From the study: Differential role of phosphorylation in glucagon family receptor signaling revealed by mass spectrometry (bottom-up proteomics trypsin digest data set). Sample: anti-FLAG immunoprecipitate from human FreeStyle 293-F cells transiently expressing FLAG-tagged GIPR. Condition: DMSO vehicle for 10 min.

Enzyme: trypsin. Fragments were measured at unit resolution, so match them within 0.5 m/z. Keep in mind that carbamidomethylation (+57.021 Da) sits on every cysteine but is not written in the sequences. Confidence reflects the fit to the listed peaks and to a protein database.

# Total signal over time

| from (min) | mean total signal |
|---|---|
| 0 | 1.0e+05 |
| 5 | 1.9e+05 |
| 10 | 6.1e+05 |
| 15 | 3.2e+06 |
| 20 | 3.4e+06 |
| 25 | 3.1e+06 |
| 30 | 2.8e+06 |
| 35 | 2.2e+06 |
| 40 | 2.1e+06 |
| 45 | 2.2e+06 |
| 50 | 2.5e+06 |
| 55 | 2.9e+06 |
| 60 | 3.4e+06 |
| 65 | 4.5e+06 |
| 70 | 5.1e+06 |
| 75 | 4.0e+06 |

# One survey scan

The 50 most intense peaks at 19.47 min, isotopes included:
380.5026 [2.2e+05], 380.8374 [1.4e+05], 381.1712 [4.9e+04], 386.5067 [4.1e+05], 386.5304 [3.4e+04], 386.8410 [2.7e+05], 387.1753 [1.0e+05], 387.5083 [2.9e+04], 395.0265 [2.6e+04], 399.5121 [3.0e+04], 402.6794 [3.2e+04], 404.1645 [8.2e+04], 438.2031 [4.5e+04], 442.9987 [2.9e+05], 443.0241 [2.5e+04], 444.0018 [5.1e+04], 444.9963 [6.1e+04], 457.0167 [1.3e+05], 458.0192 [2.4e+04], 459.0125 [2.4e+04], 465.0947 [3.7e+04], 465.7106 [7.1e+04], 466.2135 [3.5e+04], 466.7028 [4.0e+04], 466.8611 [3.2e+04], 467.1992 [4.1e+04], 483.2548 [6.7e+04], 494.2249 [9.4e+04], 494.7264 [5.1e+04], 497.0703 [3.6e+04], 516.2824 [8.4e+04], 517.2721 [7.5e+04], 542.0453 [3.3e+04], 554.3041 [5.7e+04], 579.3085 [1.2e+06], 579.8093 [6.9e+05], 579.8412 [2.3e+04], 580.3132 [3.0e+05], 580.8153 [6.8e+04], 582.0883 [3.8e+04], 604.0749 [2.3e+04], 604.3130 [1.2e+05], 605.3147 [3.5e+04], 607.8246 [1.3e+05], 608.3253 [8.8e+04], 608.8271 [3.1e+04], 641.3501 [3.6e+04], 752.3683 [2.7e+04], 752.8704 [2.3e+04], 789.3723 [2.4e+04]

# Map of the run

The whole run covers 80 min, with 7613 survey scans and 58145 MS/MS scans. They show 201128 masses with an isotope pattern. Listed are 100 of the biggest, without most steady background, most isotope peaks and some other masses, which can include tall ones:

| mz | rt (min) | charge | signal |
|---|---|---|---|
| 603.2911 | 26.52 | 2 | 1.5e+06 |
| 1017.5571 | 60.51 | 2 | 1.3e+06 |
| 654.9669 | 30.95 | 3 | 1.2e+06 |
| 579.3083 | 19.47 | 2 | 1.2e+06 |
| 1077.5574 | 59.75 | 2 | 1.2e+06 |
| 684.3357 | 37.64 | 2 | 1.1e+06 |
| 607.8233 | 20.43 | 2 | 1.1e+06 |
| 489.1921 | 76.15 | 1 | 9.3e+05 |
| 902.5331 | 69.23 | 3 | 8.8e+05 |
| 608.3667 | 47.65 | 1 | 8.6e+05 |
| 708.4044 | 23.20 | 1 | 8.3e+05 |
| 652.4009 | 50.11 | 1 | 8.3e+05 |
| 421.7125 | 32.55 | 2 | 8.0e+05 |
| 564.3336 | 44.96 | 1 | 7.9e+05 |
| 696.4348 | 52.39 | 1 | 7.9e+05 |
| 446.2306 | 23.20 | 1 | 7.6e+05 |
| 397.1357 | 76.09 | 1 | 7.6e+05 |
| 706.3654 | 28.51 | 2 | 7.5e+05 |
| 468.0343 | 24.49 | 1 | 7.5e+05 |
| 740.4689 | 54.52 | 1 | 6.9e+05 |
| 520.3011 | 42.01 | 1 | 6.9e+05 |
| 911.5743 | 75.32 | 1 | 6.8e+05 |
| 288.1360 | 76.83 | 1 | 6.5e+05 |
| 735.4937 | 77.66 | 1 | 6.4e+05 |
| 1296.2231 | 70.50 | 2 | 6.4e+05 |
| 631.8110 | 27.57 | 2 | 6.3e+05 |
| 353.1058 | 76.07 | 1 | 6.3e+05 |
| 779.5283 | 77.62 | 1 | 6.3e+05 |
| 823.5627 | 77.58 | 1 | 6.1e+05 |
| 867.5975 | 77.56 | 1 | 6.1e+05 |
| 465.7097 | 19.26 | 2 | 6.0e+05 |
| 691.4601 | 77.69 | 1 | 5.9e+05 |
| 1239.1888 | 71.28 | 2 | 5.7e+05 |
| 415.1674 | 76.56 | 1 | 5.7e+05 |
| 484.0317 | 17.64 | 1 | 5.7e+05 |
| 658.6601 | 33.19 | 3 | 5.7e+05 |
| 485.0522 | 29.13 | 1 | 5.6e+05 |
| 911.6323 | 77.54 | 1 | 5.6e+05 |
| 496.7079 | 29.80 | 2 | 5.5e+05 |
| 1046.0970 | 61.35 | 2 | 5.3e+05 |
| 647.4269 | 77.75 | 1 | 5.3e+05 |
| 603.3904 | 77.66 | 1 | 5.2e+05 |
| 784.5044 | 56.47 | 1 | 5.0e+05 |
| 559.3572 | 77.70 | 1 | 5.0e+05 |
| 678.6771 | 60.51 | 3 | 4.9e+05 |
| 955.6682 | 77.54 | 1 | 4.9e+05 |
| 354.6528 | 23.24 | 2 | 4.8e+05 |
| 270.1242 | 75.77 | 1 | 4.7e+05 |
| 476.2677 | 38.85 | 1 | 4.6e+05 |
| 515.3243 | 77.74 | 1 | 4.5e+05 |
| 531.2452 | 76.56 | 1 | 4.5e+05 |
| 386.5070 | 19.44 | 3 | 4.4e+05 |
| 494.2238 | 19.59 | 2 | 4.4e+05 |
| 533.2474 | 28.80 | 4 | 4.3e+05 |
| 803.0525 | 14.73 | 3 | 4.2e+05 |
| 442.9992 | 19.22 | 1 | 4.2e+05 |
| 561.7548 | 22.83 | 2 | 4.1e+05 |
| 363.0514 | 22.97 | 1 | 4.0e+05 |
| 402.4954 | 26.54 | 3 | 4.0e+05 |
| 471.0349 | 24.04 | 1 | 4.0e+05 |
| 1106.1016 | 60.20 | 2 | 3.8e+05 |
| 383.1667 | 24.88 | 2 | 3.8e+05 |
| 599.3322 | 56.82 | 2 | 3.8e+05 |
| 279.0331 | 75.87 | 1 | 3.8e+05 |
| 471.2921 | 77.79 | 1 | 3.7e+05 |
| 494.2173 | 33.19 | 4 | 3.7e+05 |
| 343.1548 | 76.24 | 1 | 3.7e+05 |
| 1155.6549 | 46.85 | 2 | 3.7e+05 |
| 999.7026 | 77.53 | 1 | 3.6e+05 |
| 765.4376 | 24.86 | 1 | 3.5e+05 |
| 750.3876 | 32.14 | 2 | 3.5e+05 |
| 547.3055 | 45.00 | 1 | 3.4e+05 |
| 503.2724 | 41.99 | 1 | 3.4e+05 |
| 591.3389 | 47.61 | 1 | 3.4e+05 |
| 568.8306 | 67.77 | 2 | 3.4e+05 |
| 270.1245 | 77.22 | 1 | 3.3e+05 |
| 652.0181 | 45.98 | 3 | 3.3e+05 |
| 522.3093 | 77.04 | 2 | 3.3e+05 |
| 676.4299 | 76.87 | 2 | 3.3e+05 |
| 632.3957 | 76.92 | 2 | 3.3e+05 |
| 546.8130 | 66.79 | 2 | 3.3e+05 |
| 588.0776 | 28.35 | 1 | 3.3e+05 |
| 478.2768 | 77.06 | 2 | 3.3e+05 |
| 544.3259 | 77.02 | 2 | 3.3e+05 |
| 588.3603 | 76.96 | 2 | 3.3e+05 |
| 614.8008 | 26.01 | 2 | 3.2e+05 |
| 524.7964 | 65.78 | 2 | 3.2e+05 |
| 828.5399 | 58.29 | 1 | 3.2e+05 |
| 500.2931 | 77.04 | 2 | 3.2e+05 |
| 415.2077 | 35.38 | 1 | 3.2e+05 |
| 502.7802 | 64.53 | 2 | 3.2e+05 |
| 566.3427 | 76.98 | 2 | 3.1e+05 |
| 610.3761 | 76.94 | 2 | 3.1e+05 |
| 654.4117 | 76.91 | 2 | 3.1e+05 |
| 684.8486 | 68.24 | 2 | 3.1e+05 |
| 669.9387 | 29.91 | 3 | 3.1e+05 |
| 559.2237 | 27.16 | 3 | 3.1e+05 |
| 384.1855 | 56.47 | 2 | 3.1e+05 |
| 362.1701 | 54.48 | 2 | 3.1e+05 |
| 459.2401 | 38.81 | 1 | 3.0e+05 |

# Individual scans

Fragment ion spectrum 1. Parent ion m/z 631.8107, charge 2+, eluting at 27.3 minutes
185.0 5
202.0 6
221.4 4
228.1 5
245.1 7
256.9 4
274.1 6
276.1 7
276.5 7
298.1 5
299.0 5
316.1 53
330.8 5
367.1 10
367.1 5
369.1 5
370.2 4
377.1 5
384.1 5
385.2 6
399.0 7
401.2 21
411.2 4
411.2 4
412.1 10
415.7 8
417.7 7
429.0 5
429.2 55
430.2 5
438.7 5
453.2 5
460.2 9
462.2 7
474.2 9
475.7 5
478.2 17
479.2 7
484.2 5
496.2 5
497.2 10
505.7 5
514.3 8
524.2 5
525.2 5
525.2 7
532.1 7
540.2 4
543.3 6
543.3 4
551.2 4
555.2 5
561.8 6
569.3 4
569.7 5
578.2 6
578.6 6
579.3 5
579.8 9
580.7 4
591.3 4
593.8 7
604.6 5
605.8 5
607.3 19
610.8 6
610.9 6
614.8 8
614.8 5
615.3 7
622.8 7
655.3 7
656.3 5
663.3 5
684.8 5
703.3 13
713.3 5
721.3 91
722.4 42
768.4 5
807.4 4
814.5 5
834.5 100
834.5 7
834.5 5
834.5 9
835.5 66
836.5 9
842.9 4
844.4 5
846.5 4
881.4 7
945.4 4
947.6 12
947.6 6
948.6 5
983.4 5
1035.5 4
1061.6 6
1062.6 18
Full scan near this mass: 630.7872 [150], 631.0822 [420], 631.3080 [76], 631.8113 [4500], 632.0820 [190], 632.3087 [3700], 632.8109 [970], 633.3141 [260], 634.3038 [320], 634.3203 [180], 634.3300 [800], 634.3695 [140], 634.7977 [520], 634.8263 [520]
Marked peaks:
| m/z | ion |
|---|---|
| 276.1 | y2 |
| 377.1 | y3 |
| 478.2 | y4 |
| 607.3 | y5 |
| 721.3 | y6 |
| 834.5 | y7 |
| 947.6 | y8 |
| 474.2 | y8²⁺ |
| 1061.6 | y9 |
| 202.0 | b2 |
| 316.1 | b3 |
| 429.2 | b4 |
| 460.2 | y4-H2O |
| 703.3 | y6-H2O |
| 185.0 | b2-NH3 |
| 298.1 | b3-H2O |
| 299.0 | b3-NH3 |
| 411.2 | b4-H2O |
| 412.1 | b4-NH3 |
| 524.2 | b5-H2O |
| 525.2 | b5-NH3 |
| 768.4 | b7-NH3 |
| 401.2 | a4 |
| 430.2 | b4+i |
| 479.2 | y4+i |
| 722.4 | y6+i |
Best candidate: SNNIINETTTR
Assignment confidence: confident
Source protein: Structural maintenance of chromosomes protein 4 (SMC4, Q9NTJ3)

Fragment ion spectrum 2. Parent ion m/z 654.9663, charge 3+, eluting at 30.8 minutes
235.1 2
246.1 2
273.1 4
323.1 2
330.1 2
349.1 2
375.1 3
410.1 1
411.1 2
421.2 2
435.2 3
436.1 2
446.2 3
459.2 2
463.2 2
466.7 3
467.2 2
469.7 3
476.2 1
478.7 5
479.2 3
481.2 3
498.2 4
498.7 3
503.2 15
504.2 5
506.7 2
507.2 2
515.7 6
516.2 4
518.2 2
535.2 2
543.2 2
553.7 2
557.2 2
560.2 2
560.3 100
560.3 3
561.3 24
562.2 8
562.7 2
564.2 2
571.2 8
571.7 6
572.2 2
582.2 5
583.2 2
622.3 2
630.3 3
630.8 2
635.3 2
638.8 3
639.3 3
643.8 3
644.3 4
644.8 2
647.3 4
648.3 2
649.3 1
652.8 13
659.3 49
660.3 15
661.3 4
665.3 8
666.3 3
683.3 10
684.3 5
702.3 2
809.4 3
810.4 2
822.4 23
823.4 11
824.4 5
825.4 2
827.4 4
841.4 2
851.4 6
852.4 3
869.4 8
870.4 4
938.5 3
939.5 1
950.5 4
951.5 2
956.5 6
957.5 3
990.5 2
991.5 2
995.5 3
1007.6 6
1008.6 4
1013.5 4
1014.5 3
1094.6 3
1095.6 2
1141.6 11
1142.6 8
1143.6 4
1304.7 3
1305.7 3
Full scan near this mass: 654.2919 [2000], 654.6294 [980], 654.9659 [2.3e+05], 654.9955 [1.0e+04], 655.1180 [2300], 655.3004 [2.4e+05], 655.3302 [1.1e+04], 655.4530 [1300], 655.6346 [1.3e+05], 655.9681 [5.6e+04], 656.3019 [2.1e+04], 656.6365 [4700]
Marked peaks:
| m/z | ion |
|---|---|
| 246.1 | y2 |
| 375.1 | y3 |
| 446.2 | y4 |
| 503.2 | y5 |
| 560.3 | y6 |
| 659.3 | y7 |
| 822.4 | y8 |
| 950.5 | y9 |
| 1007.6 | y10 |
| 1094.6 | y11 |
| 481.2 | b5 |
| 582.2 | b6 |
| 683.3 | b7 |
| 869.4 | b8 |
| 956.5 | b9 |
| 478.7 | b9²⁺ |
| 1013.5 | b10 |
| 507.2 | b10²⁺ |
| 1141.6 | b11 |
| 571.2 | b11²⁺ |
| 1304.7 | b12 |
| 652.8 | b12²⁺ |
| 702.3 | b13²⁺ |
| 543.2 | y6-NH3 |
| 564.2 | b6-H2O |
| 665.3 | b7-H2O |
| 851.4 | b8-H2O |
| 938.5 | b9-H2O |
| 583.2 | b6+i |
| 660.3 | y7+i |
| 684.3 | b7+i |
| 823.4 | y8+i |
| 870.4 | b8+i |
| 939.5 | b9-H2O+i |
| 951.5 | y9+i |
| 957.5 | b9+i |
| 1008.6 | y10+i |
| 1014.5 | b10+i |
| 1095.6 | y11+i |
| 1142.6 | b11+i |
| 1305.7 | b12+i |
Best candidate: NAHSATTWSGQYVGGAEAR
Assignment confidence: confident
Source protein: Streptavidin (P22629, Streptomyces avidinii), a common contaminant

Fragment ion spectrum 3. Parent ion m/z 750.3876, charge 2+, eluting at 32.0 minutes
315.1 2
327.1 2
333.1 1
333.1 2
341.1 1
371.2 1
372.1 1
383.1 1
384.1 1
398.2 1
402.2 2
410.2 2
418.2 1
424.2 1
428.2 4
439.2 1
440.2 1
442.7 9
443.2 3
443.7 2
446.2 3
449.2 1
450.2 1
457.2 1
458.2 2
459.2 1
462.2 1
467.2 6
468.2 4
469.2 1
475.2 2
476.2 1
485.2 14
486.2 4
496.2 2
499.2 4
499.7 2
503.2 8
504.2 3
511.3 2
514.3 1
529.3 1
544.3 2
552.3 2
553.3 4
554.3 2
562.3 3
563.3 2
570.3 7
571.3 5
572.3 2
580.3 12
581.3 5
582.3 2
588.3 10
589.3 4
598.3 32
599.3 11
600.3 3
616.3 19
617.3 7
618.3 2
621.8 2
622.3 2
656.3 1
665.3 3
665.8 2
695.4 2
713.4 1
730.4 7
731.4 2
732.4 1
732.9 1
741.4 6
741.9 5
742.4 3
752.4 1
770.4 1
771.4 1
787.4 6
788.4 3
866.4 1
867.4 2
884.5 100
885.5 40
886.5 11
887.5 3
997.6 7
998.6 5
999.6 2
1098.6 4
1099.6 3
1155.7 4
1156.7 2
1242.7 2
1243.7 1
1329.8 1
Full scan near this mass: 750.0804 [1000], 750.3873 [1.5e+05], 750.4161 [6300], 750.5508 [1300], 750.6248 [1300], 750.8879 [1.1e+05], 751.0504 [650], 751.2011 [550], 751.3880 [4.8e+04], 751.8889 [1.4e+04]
Marked peaks:
| m/z | ion |
|---|---|
| 730.4 | y7 |
| 787.4 | y8 |
| 884.5 | y9 |
| 442.7 | y9²⁺ |
| 997.6 | y10 |
| 1098.6 | y11 |
| 1155.7 | y12 |
| 665.3 | y14²⁺ |
| 503.2 | b6 |
| 616.3 | b7 |
| 485.2 | b6-H2O |
| 598.3 | b7-H2O |
| 475.2 | a6 |
| 588.3 | a7 |
| 741.4 | parent-H2O²⁺ |
| 504.2 | b6+i |
| 599.3 | b7-H2O+i |
| 617.3 | b7+i |
| 731.4 | y7+i |
| 788.4 | y8+i |
| 885.5 | y9+i |
| 998.6 | y10+i |
| 1099.6 | y11+i |
| 1156.7 | y12+i |
Best candidate: GLSSGTLPGPGNEASR
Assignment confidence: confident
Source protein: Gastric inhibitory polypeptide receptor (GIPR, P48546)

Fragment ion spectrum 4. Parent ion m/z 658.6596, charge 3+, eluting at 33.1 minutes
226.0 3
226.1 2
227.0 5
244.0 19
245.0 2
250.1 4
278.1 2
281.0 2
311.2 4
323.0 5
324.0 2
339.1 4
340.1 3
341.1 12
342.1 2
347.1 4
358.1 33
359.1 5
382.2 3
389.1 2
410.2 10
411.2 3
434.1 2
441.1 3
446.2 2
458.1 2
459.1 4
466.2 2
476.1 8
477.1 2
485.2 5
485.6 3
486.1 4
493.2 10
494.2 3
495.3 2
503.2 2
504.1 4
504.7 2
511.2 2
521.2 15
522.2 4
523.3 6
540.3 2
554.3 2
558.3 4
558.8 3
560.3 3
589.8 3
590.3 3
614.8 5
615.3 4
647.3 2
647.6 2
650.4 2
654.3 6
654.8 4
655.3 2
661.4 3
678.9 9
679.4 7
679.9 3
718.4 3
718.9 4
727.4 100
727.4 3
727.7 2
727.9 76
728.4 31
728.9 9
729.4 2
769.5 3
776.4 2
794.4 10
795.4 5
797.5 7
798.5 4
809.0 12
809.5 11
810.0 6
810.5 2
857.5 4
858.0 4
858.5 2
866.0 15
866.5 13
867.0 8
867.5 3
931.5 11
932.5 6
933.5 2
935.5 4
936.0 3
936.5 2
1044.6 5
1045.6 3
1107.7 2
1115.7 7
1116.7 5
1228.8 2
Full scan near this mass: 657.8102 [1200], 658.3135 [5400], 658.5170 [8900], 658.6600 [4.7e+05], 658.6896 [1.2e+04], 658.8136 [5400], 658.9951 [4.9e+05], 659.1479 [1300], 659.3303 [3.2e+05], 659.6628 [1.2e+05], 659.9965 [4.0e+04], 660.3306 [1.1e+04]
Marked peaks:
| m/z | ion |
|---|---|
| 347.1 | y3 |
| 446.2 | y4 |
| 560.3 | y5 |
| 794.4 | y7 |
| 931.5 | y8 |
| 1044.6 | y9 |
| 1115.7 | y10 |
| 558.3 | y10²⁺ |
| 410.2 | y11³⁺ |
| 678.9 | y13²⁺ |
| 727.4 | y14²⁺ |
| 809.0 | y15²⁺ |
| 866.0 | y16²⁺ |
| 244.0 | b2 |
| 358.1 | b3 |
| 521.2 | b4 |
| 776.4 | y7-H2O |
| 226.1 | b2-H2O |
| 341.1 | b3-NH3 |
| 503.2 | b4-H2O |
| 504.1 | b4-NH3 |
| 493.2 | a4 |
| 359.1 | b3+i |
| 522.2 | b4+i |
| 795.4 | y7+i |
| 932.5 | y8+i |
| 1045.6 | y9+i |
| 1116.7 | y10+i |
Best candidate: DQNYPGAIAIHHPNVAEK
Assignment confidence: confident
Source protein: Protease 1 (P15636, Achromobacter lyticus), a common contaminant

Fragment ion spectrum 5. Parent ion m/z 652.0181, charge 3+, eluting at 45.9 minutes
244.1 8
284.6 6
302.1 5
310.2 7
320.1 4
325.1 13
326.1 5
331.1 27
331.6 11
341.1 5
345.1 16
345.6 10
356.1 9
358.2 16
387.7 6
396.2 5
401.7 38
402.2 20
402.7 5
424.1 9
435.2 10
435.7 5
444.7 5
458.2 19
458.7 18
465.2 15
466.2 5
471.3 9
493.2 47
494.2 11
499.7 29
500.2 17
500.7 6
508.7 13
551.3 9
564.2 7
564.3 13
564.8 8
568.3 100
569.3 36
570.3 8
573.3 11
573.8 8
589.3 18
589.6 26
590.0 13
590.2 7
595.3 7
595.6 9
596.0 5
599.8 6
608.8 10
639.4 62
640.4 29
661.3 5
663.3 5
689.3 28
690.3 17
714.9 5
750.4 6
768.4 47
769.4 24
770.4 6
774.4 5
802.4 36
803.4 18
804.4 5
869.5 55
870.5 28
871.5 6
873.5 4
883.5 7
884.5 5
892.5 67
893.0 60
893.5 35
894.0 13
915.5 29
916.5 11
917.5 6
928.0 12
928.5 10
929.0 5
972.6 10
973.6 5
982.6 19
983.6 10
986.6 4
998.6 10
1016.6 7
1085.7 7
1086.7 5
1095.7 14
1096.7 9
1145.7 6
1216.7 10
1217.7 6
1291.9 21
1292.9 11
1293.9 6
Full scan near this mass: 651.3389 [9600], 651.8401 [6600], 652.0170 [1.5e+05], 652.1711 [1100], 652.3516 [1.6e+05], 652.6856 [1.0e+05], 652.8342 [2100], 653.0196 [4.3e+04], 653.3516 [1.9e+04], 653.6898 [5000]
Marked peaks:
| m/z | ion |
|---|---|
| 244.1 | y2 |
| 358.2 | y3 |
| 471.3 | y4 |
| 568.3 | y5 |
| 639.4 | y6 |
| 768.4 | y7 |
| 869.5 | y8 |
| 982.6 | y9 |
| 1095.7 | y10 |
| 1291.9 | y12 |
| 714.9 | y13²⁺ |
| 892.5 | y16²⁺ |
| 595.6 | y16³⁺ |
| 928.0 | y17²⁺ |
| 663.3 | b6 |
| 972.6 | b9 |
| 1085.7 | b10 |
| 551.3 | y5-NH3 |
| 750.4 | y7-H2O |
| 883.5 | y16-H2O²⁺ |
| 569.3 | y5+i |
| 640.4 | y6+i |
| 769.4 | y7+i |
| 870.5 | y8+i |
| 973.6 | b9+i |
| 983.6 | y9+i |
| 1086.7 | b10+i |
| 1096.7 | y10+i |
| 1292.9 | y12+i |
Best candidate: VAPEEHPVLLTEAPLNPK
Assignment confidence: confident
Source protein: Actin, cytoplasmic 2 (ACTG1, P63261) (or a close relative)

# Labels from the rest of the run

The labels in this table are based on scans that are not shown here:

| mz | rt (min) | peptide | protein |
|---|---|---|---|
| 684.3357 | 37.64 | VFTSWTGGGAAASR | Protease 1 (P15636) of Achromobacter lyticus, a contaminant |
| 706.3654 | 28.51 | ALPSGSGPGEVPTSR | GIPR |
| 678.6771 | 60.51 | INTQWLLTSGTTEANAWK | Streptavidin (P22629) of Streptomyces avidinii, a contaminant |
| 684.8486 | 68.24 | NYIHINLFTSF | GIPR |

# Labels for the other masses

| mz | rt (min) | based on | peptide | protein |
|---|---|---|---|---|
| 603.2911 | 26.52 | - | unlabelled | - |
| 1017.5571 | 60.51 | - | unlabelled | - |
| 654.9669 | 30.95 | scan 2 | NAHSATTWSGQYVGGAEAR | Streptavidin (P22629) of Streptomyces avidinii, a contaminant |
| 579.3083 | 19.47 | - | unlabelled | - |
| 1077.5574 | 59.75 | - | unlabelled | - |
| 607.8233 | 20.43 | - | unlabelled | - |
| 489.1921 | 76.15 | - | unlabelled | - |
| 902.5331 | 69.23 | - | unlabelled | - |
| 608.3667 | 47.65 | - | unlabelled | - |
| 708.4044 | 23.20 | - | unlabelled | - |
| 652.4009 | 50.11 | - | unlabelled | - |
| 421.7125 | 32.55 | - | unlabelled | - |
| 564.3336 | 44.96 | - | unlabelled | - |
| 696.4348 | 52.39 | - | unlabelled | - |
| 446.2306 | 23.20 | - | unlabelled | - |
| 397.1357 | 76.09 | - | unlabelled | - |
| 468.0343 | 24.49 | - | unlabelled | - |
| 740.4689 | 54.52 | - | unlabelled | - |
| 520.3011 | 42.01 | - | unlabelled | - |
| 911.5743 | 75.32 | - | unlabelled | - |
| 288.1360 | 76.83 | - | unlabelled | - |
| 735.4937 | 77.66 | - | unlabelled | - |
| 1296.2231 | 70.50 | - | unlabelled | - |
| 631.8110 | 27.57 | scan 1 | SNNIINETTTR | SMC4 |
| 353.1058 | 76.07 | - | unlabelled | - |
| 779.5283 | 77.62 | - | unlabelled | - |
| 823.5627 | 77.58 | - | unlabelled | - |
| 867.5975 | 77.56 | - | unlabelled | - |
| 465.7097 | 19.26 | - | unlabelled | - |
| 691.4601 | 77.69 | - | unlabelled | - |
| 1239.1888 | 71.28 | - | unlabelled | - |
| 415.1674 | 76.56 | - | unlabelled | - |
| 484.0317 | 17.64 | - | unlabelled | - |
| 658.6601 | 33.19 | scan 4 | DQNYPGAIAIHHPNVAEK | Protease 1 (P15636) of Achromobacter lyticus, a contaminant |
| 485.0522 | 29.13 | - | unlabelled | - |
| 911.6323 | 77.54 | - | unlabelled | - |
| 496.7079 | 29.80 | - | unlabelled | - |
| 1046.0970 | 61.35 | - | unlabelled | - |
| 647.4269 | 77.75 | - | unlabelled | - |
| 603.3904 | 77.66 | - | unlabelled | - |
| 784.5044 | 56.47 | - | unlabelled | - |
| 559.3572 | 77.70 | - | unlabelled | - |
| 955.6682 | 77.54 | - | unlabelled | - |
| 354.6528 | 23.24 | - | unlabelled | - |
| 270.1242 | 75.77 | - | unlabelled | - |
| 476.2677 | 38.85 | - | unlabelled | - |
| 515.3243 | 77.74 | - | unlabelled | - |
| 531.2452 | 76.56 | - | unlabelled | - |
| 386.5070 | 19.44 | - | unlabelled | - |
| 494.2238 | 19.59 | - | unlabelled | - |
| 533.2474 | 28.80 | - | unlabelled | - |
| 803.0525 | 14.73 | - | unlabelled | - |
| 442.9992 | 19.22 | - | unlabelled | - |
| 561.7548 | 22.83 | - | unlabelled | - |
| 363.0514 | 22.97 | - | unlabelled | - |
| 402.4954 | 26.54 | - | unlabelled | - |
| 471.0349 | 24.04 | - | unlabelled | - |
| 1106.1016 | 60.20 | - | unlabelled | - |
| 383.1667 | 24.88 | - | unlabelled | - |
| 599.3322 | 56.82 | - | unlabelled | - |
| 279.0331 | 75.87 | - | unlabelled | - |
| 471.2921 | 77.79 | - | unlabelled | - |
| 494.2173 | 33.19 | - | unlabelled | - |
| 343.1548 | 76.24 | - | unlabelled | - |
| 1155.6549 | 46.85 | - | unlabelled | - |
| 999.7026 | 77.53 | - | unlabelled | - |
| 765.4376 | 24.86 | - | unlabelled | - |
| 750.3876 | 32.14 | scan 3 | GLSSGTLPGPGNEASR | GIPR |
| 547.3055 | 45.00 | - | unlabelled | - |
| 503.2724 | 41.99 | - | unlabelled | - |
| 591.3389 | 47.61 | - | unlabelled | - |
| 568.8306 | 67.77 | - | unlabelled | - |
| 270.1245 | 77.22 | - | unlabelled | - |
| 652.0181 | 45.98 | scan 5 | VAPEEHPVLLTEAPLNPK | ACTG1 (or a close relative) |
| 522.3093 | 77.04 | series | likely a PEG-type polymer or detergent, one of a series 44.026 Da apart in neutral mass | - |
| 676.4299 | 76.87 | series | likely a PEG-type polymer or detergent, one of a series 44.026 Da apart in neutral mass | - |
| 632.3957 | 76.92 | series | likely a PEG-type polymer or detergent, one of a series 44.026 Da apart in neutral mass | - |
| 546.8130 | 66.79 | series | likely a PEG-type polymer or detergent, one of a series 44.026 Da apart in neutral mass | - |
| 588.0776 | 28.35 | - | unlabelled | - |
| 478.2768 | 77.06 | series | likely a PEG-type polymer or detergent, one of a series 44.026 Da apart in neutral mass | - |
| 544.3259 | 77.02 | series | likely a PEG-type polymer or detergent, one of a series 44.026 Da apart in neutral mass | - |
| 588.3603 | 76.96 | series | likely a PEG-type polymer or detergent, one of a series 44.026 Da apart in neutral mass | - |
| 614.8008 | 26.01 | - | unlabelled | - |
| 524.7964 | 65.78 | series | likely a PEG-type polymer or detergent, one of a series 44.026 Da apart in neutral mass | - |
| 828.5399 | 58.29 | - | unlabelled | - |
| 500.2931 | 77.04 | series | likely a PEG-type polymer or detergent, one of a series 44.026 Da apart in neutral mass | - |
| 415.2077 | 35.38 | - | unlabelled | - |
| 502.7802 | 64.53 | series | likely a PEG-type polymer or detergent, one of a series 44.026 Da apart in neutral mass | - |
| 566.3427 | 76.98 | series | likely a PEG-type polymer or detergent, one of a series 44.026 Da apart in neutral mass | - |
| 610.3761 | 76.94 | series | likely a PEG-type polymer or detergent, one of a series 44.026 Da apart in neutral mass | - |
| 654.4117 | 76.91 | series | likely a PEG-type polymer or detergent, one of a series 44.026 Da apart in neutral mass | - |
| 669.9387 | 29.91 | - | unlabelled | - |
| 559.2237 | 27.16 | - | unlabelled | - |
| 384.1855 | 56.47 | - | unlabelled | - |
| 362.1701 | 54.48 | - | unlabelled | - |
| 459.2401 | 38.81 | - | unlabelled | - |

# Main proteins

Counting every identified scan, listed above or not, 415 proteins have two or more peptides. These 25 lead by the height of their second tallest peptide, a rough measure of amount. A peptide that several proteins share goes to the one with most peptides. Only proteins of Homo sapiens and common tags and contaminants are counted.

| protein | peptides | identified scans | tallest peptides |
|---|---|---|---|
| Protease 1 (P15636, Achromobacter lyticus), a common contaminant | 11 | 85 | 1.1e+06 5.7e+05 1.9e+05 |
| Streptavidin (P22629, Streptomyces avidinii), a common contaminant | 7 | 92 | 1.2e+06 4.9e+05 2.0e+05 |
| Gastric inhibitory polypeptide receptor (GIPR, P48546) | 12 | 50 | 7.5e+05 3.5e+05 3.1e+05 |
| Heat shock 70 kDa protein 1A (HSPA1A, P0DMV8) | 21 | 69 | 2.9e+05 2.7e+05 1.7e+05 |
| Myosin-9 (MYH9, P35579) | 52 | 170 | 1.5e+05 1.3e+05 1.0e+05 |
| Myosin regulatory light chain 12A (MYL12A, P19105) (or a close relative) | 8 | 24 | 1.4e+05 1.3e+05 1.1e+05 |
| Calmodulin-1 (CALM1, P0DP23) | 2 | 8 | 1.8e+05 1.3e+05 |
| Myosin light polypeptide 6 (MYL6, P60660) | 6 | 24 | 1.9e+05 1.1e+05 7.2e+04 |
| Tubulin alpha-1B chain (TUBA1B, P68363) (or a close relative) | 2 | 12 | 2.2e+05 9.6e+04 |
| Methylcrotonoyl-CoA carboxylase beta chain, mitochondrial (MCCC2, Q9HCC0) | 12 | 44 | 7.8e+04 7.1e+04 5.8e+04 |
| Albumin (ALB, P02769, Bos taurus), a common contaminant | 19 | 57 | 9.8e+04 6.2e+04 5.7e+04 |
| Lipoamide acyltransferase component of branched-chain alpha-keto acid dehydrogenase complex, mitochondrial (DBT, P11182) | 6 | 33 | 8.0e+04 6.2e+04 5.6e+04 |
| Vimentin (VIM, P08670) | 17 | 34 | 8.2e+04 5.8e+04 5.6e+04 |
| Dihydrolipoyllysine-residue acetyltransferase component of pyruvate dehydrogenase complex, mitochondrial (DLAT, P10515) | 9 | 28 | 5.3e+04 4.7e+04 4.0e+04 |
| Tubulin beta-4B chain (TUBB4B, P68371) | 13 | 42 | 1.7e+05 4.6e+04 4.3e+04 |
| Keratin, type II cytoskeletal 1 (KRT1, P04264), a common contaminant | 22 | 43 | 6.2e+04 4.2e+04 3.4e+04 |
| Propionyl-CoA carboxylase beta chain, mitochondrial (PCCB, P05166) | 14 | 39 | 4.3e+04 3.9e+04 3.0e+04 |
| Tubulin alpha-1A chain (TUBA1A, Q71U36) (or a close relative) | 8 | 28 | 6.9e+04 3.6e+04 3.4e+04 |
| Sarcoplasmic/endoplasmic reticulum calcium ATPase 2 (ATP2A2, P16615) | 17 | 38 | 4.0e+04 3.5e+04 3.2e+04 |
| Small ribosomal subunit protein eS7 (RPS7, P62081) | 4 | 9 | 4.5e+04 3.4e+04 1.7e+04 |
| Actin, cytoplasmic 2 (ACTG1, P63261) (or a close relative) | 8 | 28 | 3.3e+05 3.3e+04 2.7e+04 |
| Stress-70 protein, mitochondrial (HSPA9, P38646) | 14 | 39 | 3.7e+04 3.2e+04 3.0e+04 |
| Elongation factor 1-alpha 1 (EEF1A1, P68104) (or a close relative) | 4 | 12 | 3.6e+04 2.9e+04 1.5e+04 |
| Heat shock cognate 71 kDa protein (HSPA8, P11142) | 13 | 24 | 3.8e+04 2.7e+04 1.3e+04 |
| Heterogeneous nuclear ribonucleoproteins C1/C2 (HNRNPC, P07910) | 3 | 10 | 4.4e+04 2.6e+04 1.1e+04 |